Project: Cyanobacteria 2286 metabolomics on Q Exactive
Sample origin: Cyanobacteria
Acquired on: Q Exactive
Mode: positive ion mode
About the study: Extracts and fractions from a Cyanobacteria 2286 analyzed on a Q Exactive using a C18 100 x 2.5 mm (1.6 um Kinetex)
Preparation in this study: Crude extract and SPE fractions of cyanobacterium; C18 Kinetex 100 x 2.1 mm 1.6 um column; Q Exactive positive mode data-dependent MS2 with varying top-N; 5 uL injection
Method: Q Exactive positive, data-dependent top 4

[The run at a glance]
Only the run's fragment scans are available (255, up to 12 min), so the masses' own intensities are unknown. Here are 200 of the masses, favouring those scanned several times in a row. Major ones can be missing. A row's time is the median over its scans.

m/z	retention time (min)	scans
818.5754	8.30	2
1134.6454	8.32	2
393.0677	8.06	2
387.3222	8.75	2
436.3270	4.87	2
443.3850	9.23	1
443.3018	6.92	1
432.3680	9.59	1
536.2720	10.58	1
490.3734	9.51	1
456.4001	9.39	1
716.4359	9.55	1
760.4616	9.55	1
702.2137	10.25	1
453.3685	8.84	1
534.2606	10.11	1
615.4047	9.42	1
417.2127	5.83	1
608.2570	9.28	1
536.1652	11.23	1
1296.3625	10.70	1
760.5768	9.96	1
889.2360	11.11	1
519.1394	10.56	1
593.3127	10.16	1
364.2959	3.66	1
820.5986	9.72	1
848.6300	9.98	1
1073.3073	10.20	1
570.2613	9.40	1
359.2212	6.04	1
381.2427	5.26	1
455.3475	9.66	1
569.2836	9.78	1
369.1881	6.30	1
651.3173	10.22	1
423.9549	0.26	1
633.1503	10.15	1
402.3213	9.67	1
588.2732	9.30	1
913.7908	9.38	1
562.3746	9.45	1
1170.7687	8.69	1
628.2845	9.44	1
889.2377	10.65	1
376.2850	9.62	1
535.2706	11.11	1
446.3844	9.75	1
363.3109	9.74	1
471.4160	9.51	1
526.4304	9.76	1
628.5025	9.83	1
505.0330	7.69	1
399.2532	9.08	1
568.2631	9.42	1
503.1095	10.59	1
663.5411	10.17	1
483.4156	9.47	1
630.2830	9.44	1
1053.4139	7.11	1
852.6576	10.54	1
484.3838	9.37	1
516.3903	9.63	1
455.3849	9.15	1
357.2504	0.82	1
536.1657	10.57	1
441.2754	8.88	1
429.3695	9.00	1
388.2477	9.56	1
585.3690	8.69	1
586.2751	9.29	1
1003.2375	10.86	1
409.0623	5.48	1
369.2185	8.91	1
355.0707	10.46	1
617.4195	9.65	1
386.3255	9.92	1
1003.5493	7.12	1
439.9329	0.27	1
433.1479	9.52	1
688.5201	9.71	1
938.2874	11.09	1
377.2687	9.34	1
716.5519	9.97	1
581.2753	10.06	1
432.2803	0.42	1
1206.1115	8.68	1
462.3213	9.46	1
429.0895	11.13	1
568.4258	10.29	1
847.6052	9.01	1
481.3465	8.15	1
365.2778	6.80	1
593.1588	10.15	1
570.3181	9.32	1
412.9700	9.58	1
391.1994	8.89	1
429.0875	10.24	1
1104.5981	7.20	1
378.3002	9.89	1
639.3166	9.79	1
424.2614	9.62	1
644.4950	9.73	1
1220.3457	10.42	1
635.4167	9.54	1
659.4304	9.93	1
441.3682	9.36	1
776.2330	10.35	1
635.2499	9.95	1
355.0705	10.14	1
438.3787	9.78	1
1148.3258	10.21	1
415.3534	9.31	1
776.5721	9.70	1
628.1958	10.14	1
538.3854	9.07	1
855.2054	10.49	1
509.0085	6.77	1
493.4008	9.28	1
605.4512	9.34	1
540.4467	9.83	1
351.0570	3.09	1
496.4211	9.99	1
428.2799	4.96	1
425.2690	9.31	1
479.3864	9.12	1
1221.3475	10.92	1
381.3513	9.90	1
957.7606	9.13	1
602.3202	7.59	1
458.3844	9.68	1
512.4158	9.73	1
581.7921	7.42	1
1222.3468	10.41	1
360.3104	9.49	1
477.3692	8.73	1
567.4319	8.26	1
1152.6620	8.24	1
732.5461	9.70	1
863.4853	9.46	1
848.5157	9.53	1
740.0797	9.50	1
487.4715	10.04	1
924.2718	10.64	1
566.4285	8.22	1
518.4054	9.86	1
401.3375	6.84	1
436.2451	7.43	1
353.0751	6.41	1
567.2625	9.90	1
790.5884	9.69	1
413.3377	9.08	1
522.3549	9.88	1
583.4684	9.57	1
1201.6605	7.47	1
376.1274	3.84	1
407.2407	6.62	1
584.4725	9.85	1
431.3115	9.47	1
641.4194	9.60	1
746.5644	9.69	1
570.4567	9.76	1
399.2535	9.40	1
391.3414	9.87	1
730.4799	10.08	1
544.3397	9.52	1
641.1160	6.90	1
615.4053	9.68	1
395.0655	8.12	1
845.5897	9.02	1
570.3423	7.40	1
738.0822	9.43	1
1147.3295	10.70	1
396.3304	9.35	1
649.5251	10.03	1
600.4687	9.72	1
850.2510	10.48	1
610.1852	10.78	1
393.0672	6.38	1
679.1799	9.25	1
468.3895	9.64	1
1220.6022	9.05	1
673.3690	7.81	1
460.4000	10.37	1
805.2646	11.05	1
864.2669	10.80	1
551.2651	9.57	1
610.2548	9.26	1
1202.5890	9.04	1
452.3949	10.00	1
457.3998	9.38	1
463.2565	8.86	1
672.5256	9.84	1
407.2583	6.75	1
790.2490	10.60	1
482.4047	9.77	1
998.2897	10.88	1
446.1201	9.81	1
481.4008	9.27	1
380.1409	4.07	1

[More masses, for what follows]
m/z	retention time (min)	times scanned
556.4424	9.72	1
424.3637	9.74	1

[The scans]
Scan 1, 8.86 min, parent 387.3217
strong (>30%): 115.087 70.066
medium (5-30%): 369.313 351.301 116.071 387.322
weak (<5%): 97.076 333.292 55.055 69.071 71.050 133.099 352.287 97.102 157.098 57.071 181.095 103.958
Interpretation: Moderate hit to 3-hydroxyhexadecanoyl ornithine, CCCCCCCCCCCCCC(O)CC(=O)NC(CCCN)C(=O)O; C21H42N2O4 as [M+H]+. The formula is firmer than the structure. Chain isomers are possible.
Peak formulas, by exact mass: 387.322 C21H43N2O4+ (precursor) | 369.313 C21H41N2O3+ | 352.287 C21H38NO3+ | 351.301 C21H39N2O2+ | 116.071 C5H10NO2+ | 115.087 C5H11N2O+ | 97.102 C7H13+ | 70.066 C4H8N+ | 69.071 C5H9+ | 57.071 C4H9+

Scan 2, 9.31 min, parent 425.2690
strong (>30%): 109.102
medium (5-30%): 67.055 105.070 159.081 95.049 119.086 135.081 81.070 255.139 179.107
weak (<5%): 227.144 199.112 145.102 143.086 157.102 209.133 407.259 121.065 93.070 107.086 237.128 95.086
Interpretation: Tentatively Apo-10a(2)-fucoxanthinal, CC(C=CC=O)=CC=CC=C(C)C=CC=C(C)C(=O)CC12OC1(C)CC(O)CC2(C)C or a related isomer (C27H36O4, [M+H]+).
Peak formulas, by exact mass: 255.139 C17H19O2+ | 227.144 C16H19O+ | 179.107 C11H15O2+ | 159.081 C11H11O+ | 135.081 C9H11O+ | 119.086 C9H11+ | 109.102 C8H13+ | 105.070 C8H9+ | 95.049 C6H7O+ | 81.070 C6H9+ | 67.055 C5H7+
Ranked candidates for C27H36O4 [M+H]+: 0.40 Apo-10a(2)-fucoxanthinal, CC(C=CC=O)=CC=CC=C(C)C=CC=C(C)C(=O)CC12OC1(C)CC(O)CC2(C)C | 0.05 CC(C=CC=O)=CC=CC=C(C)C=CC=C(C)C(=O)CC(=O)C1(C)CC(O)CC1(C)C (in silico) | 0.55 something else

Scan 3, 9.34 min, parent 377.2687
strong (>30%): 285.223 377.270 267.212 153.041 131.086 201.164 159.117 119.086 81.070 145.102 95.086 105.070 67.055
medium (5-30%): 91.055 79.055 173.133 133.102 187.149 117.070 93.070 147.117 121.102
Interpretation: Likely the lipid MG 20:5 (C23H36O4, [M+H]+).
Peak formulas, by exact mass: 377.270 C23H37O4+ (precursor) | 285.223 C20H29O+ | 267.212 C20H27+ | 201.164 C15H21+ | 187.149 C14H19+ | 173.133 C13H17+ | 159.117 C12H15+ | 147.117 C11H15+ | 145.102 C11H13+ | 133.102 C10H13+ | 131.086 C10H11+ | 121.102 C9H13+ | 119.086 C9H11+ | 117.070 C9H9+ | 105.070 C8H9+ | 95.086 C7H11+ | 93.070 C7H9+ | 91.055 C7H7+ | 81.070 C6H9+ | 79.055 C6H7+ | 67.055 C5H7+

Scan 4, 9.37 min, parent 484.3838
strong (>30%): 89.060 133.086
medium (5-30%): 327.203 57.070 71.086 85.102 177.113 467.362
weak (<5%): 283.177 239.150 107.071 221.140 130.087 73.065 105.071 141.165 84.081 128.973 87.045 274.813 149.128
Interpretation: Tentatively CCCCCCCCCCOCCOCCOCCOCCOCCOCCOCCO or a related isomer (C24H50O8, [M+NH4]+). Class: Organooxygen compounds.
Peak formulas, by exact mass: 327.203 C14H31O8+ | 283.177 C12H27O7+ | 239.150 C10H23O6+ | 177.113 C8H17O4+ | 133.086 C6H13O3+ | 107.071 C4H11O3+ | 89.060 C4H9O2+ | 85.102 C6H13+ | 71.086 C5H11+ | 57.070 C4H9+

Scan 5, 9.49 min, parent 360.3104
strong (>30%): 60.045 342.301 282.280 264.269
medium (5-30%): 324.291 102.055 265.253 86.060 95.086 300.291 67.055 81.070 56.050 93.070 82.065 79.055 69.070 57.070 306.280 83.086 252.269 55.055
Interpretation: [M+H]+ of Cer 20:0;O3, C20H41NO4; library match, given at the level the spectrum supports.
Peak formulas, by exact mass: 342.301 C20H40NO3+ | 324.291 C20H38NO2+ | 306.280 C20H36NO+ | 300.291 C18H38NO2+ | 282.280 C18H36NO+ | 265.253 C18H33O+ | 264.269 C18H34N+ | 252.269 C17H34N+ | 102.055 C4H8NO2+ | 95.086 C7H11+ | 93.070 C7H9+ | 86.060 C4H8NO+ | 83.086 C6H11+ | 82.065 C5H8N+ | 81.070 C6H9+ | 79.055 C6H7+ | 69.070 C5H9+ | 67.055 C5H7+ | 60.045 C2H6NO+ | 57.070 C4H9+ | 56.050 C3H6N+ | 55.055 C4H7+

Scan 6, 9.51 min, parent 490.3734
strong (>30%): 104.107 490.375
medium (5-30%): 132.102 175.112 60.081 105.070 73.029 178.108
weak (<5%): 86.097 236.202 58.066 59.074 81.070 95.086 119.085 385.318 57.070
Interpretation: [M+H]+ of C26H51NO7; probably LDGCC 16:0, CCCCCCCCCCCCCCCC(=O)OCC(O)COC(OCC[N+](C)(C)C)C(=O)[O-] or a near isomer.
Peak formulas, by exact mass: 490.375 C26H52NO7+ (precursor) | 178.108 C7H16NO4+ | 175.112 C12H15O+ | 132.102 C6H14NO2+ | 105.070 C8H9+ | 104.107 C5H14NO+ | 86.097 C5H12N+ | 73.029 C3H5O2+ | 60.081 C3H10N+

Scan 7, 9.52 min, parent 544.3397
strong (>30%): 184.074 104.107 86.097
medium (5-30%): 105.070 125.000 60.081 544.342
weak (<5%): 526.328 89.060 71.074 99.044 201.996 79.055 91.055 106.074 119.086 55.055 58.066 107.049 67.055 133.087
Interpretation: LPC 20:4, C28H50NO7P, [M+H]+; lysophosphatidylcholine by its class-specific fragments.
Peak formulas, by exact mass: 544.342 C28H51NO7P+ (precursor) | 184.074 C5H15NO4P+ | 125.000 C2H6O4P+ | 105.070 C8H9+ | 104.107 C5H14NO+ | 86.097 C5H12N+ | 60.081 C3H10N+

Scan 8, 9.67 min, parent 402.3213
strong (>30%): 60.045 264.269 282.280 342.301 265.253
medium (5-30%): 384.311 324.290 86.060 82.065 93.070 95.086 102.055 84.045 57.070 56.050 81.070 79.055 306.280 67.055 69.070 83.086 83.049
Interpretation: Tentatively CCCCCCCCCCCCCCC(OC(C)=O)C(O)C(CO)NC(C)=O or a related isomer (C22H43NO5, [M+H]+).
Peak formulas, by exact mass: 384.311 C22H42NO4+ | 342.301 C20H40NO3+ | 324.290 C20H38NO2+ | 306.280 C20H36NO+ | 282.280 C18H36NO+ | 265.253 C18H33O+ | 264.269 C18H34N+ | 102.055 C4H8NO2+ | 95.086 C7H11+ | 93.070 C7H9+ | 86.060 C4H8NO+ | 84.045 C4H6NO+ | 83.086 C6H11+ | 83.049 C5H7O+ | 82.065 C5H8N+ | 81.070 C6H9+ | 79.055 C6H7+ | 69.070 C5H9+ | 67.055 C5H7+ | 60.045 C2H6NO+ | 57.070 C4H9+ | 56.050 C3H6N+
Ranked candidates for C22H43NO5 [M+H]+: 0.17 CCCCCCCCCCCCCCC(OC(C)=O)C(O)C(CO)NC(C)=O | 0.10 CCCCCCCCCCCCCCC(O)C(OC(C)=O)C(CO)NC(C)=O | 0.08 [(2R,3S,4R)-2-acetamido-3,4-dihydroxyoctadecyl] acetate, CCCCCCCCCCCCCCC(O)C(O)C(COC(C)=O)NC(C)=O | 0.65 something else

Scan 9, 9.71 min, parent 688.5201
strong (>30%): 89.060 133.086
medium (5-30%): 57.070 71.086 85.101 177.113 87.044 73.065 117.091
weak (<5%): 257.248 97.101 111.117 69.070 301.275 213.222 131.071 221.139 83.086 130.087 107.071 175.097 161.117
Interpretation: Tentatively CCCCCCCCCCCCOCCOCCOCCOCCOCCOCCOCCOCCOCCOCCOCCO or a related isomer (C34H70O12, [M+NH4]+). Class: Organooxygen compounds.
Peak formulas, by exact mass: 257.248 C16H33O2+ | 177.113 C8H17O4+ | 133.086 C6H13O3+ | 117.091 C6H13O2+ | 89.060 C4H9O2+ | 87.044 C4H7O2+ | 85.101 C6H13+ | 73.065 C4H9O+ | 71.086 C5H11+ | 57.070 C4H9+

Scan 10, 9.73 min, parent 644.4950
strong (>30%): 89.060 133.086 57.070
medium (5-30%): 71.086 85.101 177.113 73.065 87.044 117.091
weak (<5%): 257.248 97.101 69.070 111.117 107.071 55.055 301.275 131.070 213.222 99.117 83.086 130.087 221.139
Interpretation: Tentatively CCCCCCCCCCCCOCCOCCOCCOCCOCCOCCOCCOCCOCCOCCO or a related isomer (C32H66O11, [M+NH4]+). Class: Organooxygen compounds.
Peak formulas, by exact mass: 257.248 C16H33O2+ | 177.113 C8H17O4+ | 133.086 C6H13O3+ | 117.091 C6H13O2+ | 97.101 C7H13+ | 89.060 C4H9O2+ | 87.044 C4H7O2+ | 85.101 C6H13+ | 73.065 C4H9O+ | 71.086 C5H11+ | 57.070 C4H9+

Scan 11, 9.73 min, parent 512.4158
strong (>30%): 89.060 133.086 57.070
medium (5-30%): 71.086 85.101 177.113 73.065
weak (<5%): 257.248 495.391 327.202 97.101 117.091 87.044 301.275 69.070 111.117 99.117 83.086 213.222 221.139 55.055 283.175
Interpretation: Tentatively Dodecylheptaglycol, CCCCCCCCCCCCOCCOCCOCCOCCOCCOCCOCCO or a related isomer (C26H54O8, [M+NH4]+). Class: Organooxygen compounds.
Peak formulas, by exact mass: 495.391 C26H55O8+ | 327.202 C14H31O8+ | 257.248 C16H33O2+ | 177.113 C8H17O4+ | 133.086 C6H13O3+ | 97.101 C7H13+ | 89.060 C4H9O2+ | 85.101 C6H13+ | 73.065 C4H9O+ | 71.086 C5H11+ | 57.070 C4H9+

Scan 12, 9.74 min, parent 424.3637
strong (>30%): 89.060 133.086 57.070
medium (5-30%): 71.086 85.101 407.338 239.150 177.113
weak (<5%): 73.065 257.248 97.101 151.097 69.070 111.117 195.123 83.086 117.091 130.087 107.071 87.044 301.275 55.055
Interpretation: Tentatively Laureth-5, CCCCCCCCCCCCOCCOCCOCCOCCOCCO or a related isomer (C22H46O6, [M+NH4]+). Class: Organooxygen compounds.
Peak formulas, by exact mass: 407.338 C22H47O6+ | 239.150 C10H23O6+ | 85.101 C6H13+ | 73.065 C4H9O+ | 71.086 C5H11+ | 57.070 C4H9+

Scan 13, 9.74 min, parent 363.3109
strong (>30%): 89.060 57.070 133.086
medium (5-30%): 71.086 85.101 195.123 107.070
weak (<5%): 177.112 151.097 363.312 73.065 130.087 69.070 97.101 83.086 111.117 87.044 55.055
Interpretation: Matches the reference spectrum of 3,6,9,12-Tetraoxatetracosan-1-ol. Formula C20H42O5, ion [M+H]+, structure CCCCCCCCCCCCOCCOCCOCCOCCO. Chain, branch and double-bond positions are not determined.
Peak formulas, by exact mass: 363.312 C20H43O5+ (precursor) | 195.123 C8H19O5+ | 151.097 C6H15O4+ | 111.117 C8H15+ | 107.070 C4H11O3+ | 97.101 C7H13+ | 87.044 C4H7O2+ | 85.101 C6H13+ | 83.086 C6H11+ | 73.065 C4H9O+ | 71.086 C5H11+ | 69.070 C5H9+ | 57.070 C4H9+ | 55.055 C4H7+

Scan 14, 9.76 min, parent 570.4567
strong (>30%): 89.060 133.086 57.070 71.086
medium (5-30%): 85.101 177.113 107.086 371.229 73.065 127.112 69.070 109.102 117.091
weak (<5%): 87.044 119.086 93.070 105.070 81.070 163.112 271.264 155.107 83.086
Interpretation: Tentatively CCCCCCCCCCCCCOCCOCCOCCOCCOCCOCCOCCOCCO or a related isomer (C29H60O9, [M+NH4]+). Class: Organooxygen compounds.
Peak formulas, by exact mass: 371.229 C16H35O9+ | 177.113 C8H17O4+ | 133.086 C6H13O3+ | 127.112 C8H15O+ | 119.086 C9H11+ | 117.091 C6H13O2+ | 109.102 C8H13+ | 107.086 C8H11+ | 93.070 C7H9+ | 89.060 C4H9O2+ | 87.044 C4H7O2+ | 85.101 C6H13+ | 73.065 C4H9O+ | 71.086 C5H11+ | 69.070 C5H9+ | 57.070 C4H9+
Ranked candidates for C29H60O9 [M+NH4]+: 0.41 CCCCCCCCCCCCCOCCOCCOCCOCCOCCOCCOCCOCCO | 0.10 CC(C)CCCCCCCCCCOCCOCCOCCOCCOCCOCCOCCOCCO | 0.49 something else

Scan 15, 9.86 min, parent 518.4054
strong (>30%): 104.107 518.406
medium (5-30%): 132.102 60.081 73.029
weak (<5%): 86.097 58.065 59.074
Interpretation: Tentatively LDGCC 18:0, CCCCCCCCCCCCCCCCCC(=O)OCC(O)COC(OCC[N+](C)(C)C)C(=O)[O-] or a related isomer (C28H55NO7, [M+H]+).
Peak formulas, by exact mass: 518.406 C28H56NO7+ (precursor) | 132.102 C6H14NO2+ | 104.107 C5H14NO+ | 86.097 C5H12N+ | 73.029 C3H5O2+ | 60.081 C3H10N+

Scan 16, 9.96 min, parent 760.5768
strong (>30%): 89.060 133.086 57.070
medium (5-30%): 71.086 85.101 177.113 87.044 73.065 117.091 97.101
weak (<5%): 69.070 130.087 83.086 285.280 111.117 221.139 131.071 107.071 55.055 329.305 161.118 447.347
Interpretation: Tentatively CCCCCCCCCCCCCCOCCOCCOCCOCCOCCOCCOCCOCCOCCOCCOCCOCCO or a related isomer (C38H78O13, [M+NH4]+). Class: Organooxygen compounds.
Peak formulas, by exact mass: 177.113 C8H17O4+ | 133.086 C6H13O3+ | 117.091 C6H13O2+ | 97.101 C7H13+ | 89.060 C4H9O2+ | 87.044 C4H7O2+ | 85.101 C6H13+ | 83.086 C6H11+ | 73.065 C4H9O+ | 71.086 C5H11+ | 69.070 C5H9+ | 57.070 C4H9+

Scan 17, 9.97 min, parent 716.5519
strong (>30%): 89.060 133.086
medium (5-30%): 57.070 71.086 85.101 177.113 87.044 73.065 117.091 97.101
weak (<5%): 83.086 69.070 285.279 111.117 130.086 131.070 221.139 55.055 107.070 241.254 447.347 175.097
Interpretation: Tentatively CCCCCCCCCCCCCCOCCOCCOCCOCCOCCOCCOCCOCCOCCOCCOCCO or a related isomer (C36H74O12, [M+NH4]+). Class: Organooxygen compounds.
Peak formulas, by exact mass: 177.113 C8H17O4+ | 133.086 C6H13O3+ | 117.091 C6H13O2+ | 97.101 C7H13+ | 89.060 C4H9O2+ | 87.044 C4H7O2+ | 85.101 C6H13+ | 83.086 C6H11+ | 73.065 C4H9O+ | 71.086 C5H11+ | 69.070 C5H9+ | 57.070 C4H9+

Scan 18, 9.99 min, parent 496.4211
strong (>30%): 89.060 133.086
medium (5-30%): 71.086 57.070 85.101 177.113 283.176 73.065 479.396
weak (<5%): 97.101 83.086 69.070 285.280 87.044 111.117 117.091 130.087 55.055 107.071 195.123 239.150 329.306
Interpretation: Tentatively 3,6,9,12,15,18-Hexaoxadotriacontan-1-ol, CCCCCCCCCCCCCCOCCOCCOCCOCCOCCOCCO or a related isomer (C26H54O7, [M+NH4]+). Class: Organooxygen compounds.
Peak formulas, by exact mass: 479.396 C26H55O7+ | 283.176 C12H27O7+ | 97.101 C7H13+ | 85.101 C6H13+ | 73.065 C4H9O+ | 71.086 C5H11+ | 57.070 C4H9+

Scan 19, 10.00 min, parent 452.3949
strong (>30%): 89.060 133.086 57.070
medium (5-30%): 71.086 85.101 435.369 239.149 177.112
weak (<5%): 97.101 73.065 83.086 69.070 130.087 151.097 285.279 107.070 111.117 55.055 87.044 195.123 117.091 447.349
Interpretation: Tentatively CCCCCCCCCCCCCCOCCOCCOCCOCCOCCO or a related isomer (C24H50O6, [M+NH4]+). Class: Organooxygen compounds.
Peak formulas, by exact mass: 435.369 C24H51O6+ | 239.149 C10H23O6+ | 97.101 C7H13+ | 85.101 C6H13+ | 73.065 C4H9O+ | 71.086 C5H11+ | 57.070 C4H9+

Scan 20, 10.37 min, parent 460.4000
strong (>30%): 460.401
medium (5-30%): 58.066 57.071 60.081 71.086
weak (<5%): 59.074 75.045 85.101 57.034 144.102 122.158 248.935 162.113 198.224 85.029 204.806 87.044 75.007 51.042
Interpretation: A weak lead: LDGTS O-16:0, C26H54NO5, [M]+.
Peak formulas, by exact mass: 460.401 C26H54NO5+ (precursor) | 162.113 C7H16NO3+ | 144.102 C7H14NO2+ | 87.044 C4H7O2+ | 85.101 C6H13+ | 85.029 C4H5O2+ | 75.045 C3H7O2+ | 75.007 C2H3O3+ | 71.086 C5H11+ | 60.081 C3H10N+ | 58.066 C3H8N+ | 57.071 C4H9+ | 57.034 C3H5O+

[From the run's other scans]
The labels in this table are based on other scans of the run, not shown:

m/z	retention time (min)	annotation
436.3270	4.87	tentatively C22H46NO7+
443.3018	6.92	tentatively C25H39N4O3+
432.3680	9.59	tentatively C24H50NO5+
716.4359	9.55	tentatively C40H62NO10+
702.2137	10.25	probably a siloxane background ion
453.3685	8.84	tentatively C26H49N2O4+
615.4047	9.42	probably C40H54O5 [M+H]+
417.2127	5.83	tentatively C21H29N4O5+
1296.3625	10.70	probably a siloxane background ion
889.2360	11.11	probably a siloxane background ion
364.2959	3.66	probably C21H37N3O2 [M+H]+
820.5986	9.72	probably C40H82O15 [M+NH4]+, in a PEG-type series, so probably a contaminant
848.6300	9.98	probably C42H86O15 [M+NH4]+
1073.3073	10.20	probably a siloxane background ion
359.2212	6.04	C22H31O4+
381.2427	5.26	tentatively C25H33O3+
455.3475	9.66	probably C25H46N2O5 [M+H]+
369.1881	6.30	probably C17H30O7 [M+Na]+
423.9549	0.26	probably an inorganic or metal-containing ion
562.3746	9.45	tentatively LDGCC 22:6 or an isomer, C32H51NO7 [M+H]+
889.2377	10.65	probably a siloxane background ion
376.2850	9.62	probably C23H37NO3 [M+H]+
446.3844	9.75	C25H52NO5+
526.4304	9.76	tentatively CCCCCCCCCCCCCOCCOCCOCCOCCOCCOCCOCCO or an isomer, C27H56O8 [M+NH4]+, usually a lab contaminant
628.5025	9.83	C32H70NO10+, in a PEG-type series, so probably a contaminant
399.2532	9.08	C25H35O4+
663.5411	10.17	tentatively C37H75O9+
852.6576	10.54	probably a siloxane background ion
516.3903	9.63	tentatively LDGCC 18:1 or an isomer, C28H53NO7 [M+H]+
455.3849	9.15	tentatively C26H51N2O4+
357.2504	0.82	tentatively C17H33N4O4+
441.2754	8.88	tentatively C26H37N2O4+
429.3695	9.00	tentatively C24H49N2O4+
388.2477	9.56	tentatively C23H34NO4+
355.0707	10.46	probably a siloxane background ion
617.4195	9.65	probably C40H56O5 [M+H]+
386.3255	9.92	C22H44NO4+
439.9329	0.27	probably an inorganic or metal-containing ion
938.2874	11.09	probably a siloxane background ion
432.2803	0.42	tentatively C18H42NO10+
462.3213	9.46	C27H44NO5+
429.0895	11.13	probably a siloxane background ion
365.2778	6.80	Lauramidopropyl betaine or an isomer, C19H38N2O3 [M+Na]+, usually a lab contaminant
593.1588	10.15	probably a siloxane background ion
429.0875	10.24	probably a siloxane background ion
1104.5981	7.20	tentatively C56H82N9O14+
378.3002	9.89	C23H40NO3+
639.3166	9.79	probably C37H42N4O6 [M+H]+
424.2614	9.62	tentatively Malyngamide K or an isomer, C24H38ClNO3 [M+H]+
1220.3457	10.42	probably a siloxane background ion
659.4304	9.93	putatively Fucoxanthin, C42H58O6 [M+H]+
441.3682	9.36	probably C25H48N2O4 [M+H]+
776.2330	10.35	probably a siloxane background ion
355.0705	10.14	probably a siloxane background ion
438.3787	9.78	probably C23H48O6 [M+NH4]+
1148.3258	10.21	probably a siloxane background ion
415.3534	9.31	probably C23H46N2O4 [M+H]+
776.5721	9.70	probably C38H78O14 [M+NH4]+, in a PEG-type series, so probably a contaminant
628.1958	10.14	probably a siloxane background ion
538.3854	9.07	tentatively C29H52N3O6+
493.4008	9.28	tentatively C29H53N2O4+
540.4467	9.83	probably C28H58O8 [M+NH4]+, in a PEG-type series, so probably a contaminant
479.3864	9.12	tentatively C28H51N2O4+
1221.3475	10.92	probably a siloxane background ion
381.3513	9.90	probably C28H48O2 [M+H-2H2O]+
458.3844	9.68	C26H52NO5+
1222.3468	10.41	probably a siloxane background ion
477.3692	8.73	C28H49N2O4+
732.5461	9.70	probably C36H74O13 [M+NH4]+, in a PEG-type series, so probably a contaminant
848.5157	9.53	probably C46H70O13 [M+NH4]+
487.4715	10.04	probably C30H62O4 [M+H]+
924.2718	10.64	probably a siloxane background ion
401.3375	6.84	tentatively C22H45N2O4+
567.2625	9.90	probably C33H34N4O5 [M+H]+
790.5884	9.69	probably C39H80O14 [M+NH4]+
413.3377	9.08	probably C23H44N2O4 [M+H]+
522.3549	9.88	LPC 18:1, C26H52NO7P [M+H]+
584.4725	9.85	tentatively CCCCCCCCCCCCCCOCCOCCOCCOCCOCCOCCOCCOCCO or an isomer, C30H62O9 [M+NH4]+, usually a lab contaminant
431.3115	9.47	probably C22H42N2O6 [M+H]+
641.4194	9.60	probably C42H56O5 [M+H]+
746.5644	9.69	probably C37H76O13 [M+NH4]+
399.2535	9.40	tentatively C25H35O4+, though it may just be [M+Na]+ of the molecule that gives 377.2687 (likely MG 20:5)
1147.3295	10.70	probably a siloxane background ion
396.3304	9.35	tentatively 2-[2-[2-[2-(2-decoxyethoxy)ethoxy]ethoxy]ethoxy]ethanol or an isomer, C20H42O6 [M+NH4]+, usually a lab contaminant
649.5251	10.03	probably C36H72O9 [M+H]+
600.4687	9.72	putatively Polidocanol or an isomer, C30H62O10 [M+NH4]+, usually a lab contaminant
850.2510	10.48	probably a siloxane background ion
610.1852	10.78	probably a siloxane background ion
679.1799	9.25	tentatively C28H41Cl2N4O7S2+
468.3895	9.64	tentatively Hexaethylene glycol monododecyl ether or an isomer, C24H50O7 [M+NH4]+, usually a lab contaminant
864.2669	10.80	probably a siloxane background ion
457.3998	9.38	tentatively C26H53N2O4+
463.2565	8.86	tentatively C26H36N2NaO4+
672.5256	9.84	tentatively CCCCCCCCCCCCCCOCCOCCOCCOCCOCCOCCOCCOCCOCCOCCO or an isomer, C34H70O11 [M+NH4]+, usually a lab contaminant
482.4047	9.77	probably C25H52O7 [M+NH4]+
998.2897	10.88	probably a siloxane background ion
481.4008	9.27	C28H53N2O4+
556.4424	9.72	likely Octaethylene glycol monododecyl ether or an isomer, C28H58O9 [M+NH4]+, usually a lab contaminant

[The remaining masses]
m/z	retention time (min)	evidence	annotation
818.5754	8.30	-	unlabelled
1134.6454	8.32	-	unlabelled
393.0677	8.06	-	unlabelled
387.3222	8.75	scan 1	tentatively 3-hydroxyhexadecanoyl ornithine or an isomer, C21H42N2O4 [M+H]+
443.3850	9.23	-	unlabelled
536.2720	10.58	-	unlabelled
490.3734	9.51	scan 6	likely LDGCC 16:0 or an isomer, C26H51NO7 [M+H]+
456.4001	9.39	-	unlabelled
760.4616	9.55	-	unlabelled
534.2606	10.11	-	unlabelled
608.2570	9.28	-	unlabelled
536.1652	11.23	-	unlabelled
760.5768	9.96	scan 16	tentatively CCCCCCCCCCCCCCOCCOCCOCCOCCOCCOCCOCCOCCOCCOCCOCCOCCO or an isomer, C38H78O13 [M+NH4]+, usually a lab contaminant
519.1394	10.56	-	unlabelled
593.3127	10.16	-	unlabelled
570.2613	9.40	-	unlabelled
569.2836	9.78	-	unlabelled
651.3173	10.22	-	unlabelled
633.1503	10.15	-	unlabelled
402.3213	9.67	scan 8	tentatively CCCCCCCCCCCCCCC(OC(C)=O)C(O)C(CO)NC(C)=O or an isomer, C22H43NO5 [M+H]+
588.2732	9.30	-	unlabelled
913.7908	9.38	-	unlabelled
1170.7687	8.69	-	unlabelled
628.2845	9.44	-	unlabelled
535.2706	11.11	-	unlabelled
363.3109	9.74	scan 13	putatively 3,6,9,12-Tetraoxatetracosan-1-ol or an isomer, C20H42O5 [M+H]+, usually a lab contaminant
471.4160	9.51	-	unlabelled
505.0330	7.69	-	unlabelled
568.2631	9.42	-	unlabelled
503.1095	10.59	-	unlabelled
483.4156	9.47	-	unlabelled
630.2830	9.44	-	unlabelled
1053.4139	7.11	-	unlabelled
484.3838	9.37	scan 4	tentatively CCCCCCCCCCOCCOCCOCCOCCOCCOCCOCCO or an isomer, C24H50O8 [M+NH4]+, usually a lab contaminant
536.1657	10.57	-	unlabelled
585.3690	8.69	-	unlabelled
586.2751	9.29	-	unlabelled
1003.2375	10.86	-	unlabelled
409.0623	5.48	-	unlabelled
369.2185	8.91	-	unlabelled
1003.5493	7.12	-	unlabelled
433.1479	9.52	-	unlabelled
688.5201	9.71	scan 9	tentatively CCCCCCCCCCCCOCCOCCOCCOCCOCCOCCOCCOCCOCCOCCOCCO or an isomer, C34H70O12 [M+NH4]+, usually a lab contaminant
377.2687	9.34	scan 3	likely MG 20:5, C23H36O4 [M+H]+
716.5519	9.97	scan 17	tentatively CCCCCCCCCCCCCCOCCOCCOCCOCCOCCOCCOCCOCCOCCOCCOCCO or an isomer, C36H74O12 [M+NH4]+, usually a lab contaminant
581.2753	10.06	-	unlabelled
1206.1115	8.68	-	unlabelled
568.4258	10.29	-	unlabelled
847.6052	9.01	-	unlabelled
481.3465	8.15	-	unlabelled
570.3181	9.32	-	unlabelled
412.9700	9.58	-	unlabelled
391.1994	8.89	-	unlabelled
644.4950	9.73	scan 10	tentatively CCCCCCCCCCCCOCCOCCOCCOCCOCCOCCOCCOCCOCCOCCO or an isomer, C32H66O11 [M+NH4]+, usually a lab contaminant
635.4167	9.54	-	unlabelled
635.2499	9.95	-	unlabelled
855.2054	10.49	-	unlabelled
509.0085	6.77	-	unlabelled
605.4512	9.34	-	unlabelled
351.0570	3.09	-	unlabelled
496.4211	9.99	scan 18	tentatively 3,6,9,12,15,18-Hexaoxadotriacontan-1-ol or an isomer, C26H54O7 [M+NH4]+, usually a lab contaminant
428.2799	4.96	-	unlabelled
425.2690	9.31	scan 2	tentatively Apo-10a(2)-fucoxanthinal or an isomer, C27H36O4 [M+H]+
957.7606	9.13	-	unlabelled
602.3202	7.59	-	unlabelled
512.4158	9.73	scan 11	tentatively Dodecylheptaglycol or an isomer, C26H54O8 [M+NH4]+, usually a lab contaminant
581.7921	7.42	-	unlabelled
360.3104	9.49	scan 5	putatively Cer 20:0;O3, C20H41NO4 [M+H]+
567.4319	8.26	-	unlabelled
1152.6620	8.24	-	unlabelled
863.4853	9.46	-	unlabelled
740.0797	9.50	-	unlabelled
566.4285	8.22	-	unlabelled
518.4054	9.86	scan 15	tentatively LDGCC 18:0 or an isomer, C28H55NO7 [M+H]+
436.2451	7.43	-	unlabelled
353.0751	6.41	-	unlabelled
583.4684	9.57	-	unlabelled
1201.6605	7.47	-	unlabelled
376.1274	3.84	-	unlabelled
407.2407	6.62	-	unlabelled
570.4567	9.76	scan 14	tentatively CCCCCCCCCCCCCOCCOCCOCCOCCOCCOCCOCCOCCO or an isomer, C29H60O9 [M+NH4]+, usually a lab contaminant
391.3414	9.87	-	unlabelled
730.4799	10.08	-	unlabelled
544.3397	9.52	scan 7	LPC 20:4, C28H50NO7P [M+H]+
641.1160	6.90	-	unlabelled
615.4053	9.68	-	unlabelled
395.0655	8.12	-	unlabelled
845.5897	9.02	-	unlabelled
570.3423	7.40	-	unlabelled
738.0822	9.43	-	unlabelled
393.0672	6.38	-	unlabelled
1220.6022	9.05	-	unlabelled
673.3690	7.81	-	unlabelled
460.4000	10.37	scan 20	tentatively LDGTS O-16:0, C26H54NO5 [M]+
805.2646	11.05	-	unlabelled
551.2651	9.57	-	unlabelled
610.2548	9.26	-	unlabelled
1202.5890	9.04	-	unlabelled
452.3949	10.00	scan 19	tentatively CCCCCCCCCCCCCCOCCOCCOCCOCCOCCO or an isomer, C24H50O6 [M+NH4]+, usually a lab contaminant
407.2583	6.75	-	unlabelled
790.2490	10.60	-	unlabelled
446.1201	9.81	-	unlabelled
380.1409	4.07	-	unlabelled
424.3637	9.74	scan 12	tentatively Laureth-5 or an isomer, C22H46O6 [M+NH4]+, usually a lab contaminant

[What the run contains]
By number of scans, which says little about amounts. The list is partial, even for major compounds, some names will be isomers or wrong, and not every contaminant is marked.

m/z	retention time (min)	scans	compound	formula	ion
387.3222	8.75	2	tentatively 3-hydroxyhexadecanoyl ornithine or an isomer	C21H42N2O4	[M+H]+
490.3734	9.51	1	likely LDGCC 16:0 or an isomer	C26H51NO7	[M+H]+
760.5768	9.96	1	tentatively CCCCCCCCCCCCCCOCCOCCOCCOCCOCCOCCOCCOCCOCCOCCOCCOCCO or an isomer, usually a lab contaminant	C38H78O13	[M+NH4]+
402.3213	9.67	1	tentatively CCCCCCCCCCCCCCC(OC(C)=O)C(O)C(CO)NC(C)=O or an isomer	C22H43NO5	[M+H]+
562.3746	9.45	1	tentatively LDGCC 22:6 or an isomer	C32H51NO7	[M+H]+
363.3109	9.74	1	putatively 3,6,9,12-Tetraoxatetracosan-1-ol or an isomer, usually a lab contaminant	C20H42O5	[M+H]+
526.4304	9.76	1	tentatively CCCCCCCCCCCCCOCCOCCOCCOCCOCCOCCOCCO or an isomer, usually a lab contaminant	C27H56O8	[M+NH4]+
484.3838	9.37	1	tentatively CCCCCCCCCCOCCOCCOCCOCCOCCOCCOCCO or an isomer, usually a lab contaminant	C24H50O8	[M+NH4]+
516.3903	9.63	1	tentatively LDGCC 18:1 or an isomer	C28H53NO7	[M+H]+
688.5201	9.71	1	tentatively CCCCCCCCCCCCOCCOCCOCCOCCOCCOCCOCCOCCOCCOCCOCCO or an isomer, usually a lab contaminant	C34H70O12	[M+NH4]+
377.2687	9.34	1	likely MG 20:5	C23H36O4	[M+H]+
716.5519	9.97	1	tentatively CCCCCCCCCCCCCCOCCOCCOCCOCCOCCOCCOCCOCCOCCOCCOCCO or an isomer, usually a lab contaminant	C36H74O12	[M+NH4]+
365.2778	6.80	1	Lauramidopropyl betaine or an isomer, usually a lab contaminant	C19H38N2O3	[M+Na]+
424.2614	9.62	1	tentatively Malyngamide K or an isomer	C24H38ClNO3	[M+H]+
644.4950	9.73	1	tentatively CCCCCCCCCCCCOCCOCCOCCOCCOCCOCCOCCOCCOCCOCCO or an isomer, usually a lab contaminant	C32H66O11	[M+NH4]+
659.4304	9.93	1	putatively Fucoxanthin	C42H58O6	[M+H]+
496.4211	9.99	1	tentatively 3,6,9,12,15,18-Hexaoxadotriacontan-1-ol or an isomer, usually a lab contaminant	C26H54O7	[M+NH4]+
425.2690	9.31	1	tentatively Apo-10a(2)-fucoxanthinal or an isomer	C27H36O4	[M+H]+
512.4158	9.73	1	tentatively Dodecylheptaglycol or an isomer, usually a lab contaminant	C26H54O8	[M+NH4]+
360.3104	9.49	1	putatively Cer 20:0;O3	C20H41NO4	[M+H]+
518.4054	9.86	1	tentatively LDGCC 18:0 or an isomer	C28H55NO7	[M+H]+
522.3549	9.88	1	LPC 18:1	C26H52NO7P	[M+H]+
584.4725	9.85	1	tentatively CCCCCCCCCCCCCCOCCOCCOCCOCCOCCOCCOCCOCCO or an isomer, usually a lab contaminant	C30H62O9	[M+NH4]+
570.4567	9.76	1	tentatively CCCCCCCCCCCCCOCCOCCOCCOCCOCCOCCOCCOCCO or an isomer, usually a lab contaminant	C29H60O9	[M+NH4]+
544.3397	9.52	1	LPC 20:4	C28H50NO7P	[M+H]+
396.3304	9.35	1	tentatively 2-[2-[2-[2-(2-decoxyethoxy)ethoxy]ethoxy]ethoxy]ethanol or an isomer, usually a lab contaminant	C20H42O6	[M+NH4]+
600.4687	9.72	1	putatively Polidocanol or an isomer, usually a lab contaminant	C30H62O10	[M+NH4]+
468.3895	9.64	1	tentatively Hexaethylene glycol monododecyl ether or an isomer, usually a lab contaminant	C24H50O7	[M+NH4]+
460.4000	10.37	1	tentatively LDGTS O-16:0	C26H54NO5	[M]+
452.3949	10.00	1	tentatively CCCCCCCCCCCCCCOCCOCCOCCOCCOCCO or an isomer, usually a lab contaminant	C24H50O6	[M+NH4]+
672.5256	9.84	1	tentatively CCCCCCCCCCCCCCOCCOCCOCCOCCOCCOCCOCCOCCOCCOCCO or an isomer, usually a lab contaminant	C34H70O11	[M+NH4]+
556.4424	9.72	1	likely Octaethylene glycol monododecyl ether or an isomer, usually a lab contaminant	C28H58O9	[M+NH4]+
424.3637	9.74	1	tentatively Laureth-5 or an isomer, usually a lab contaminant	C22H46O6	[M+NH4]+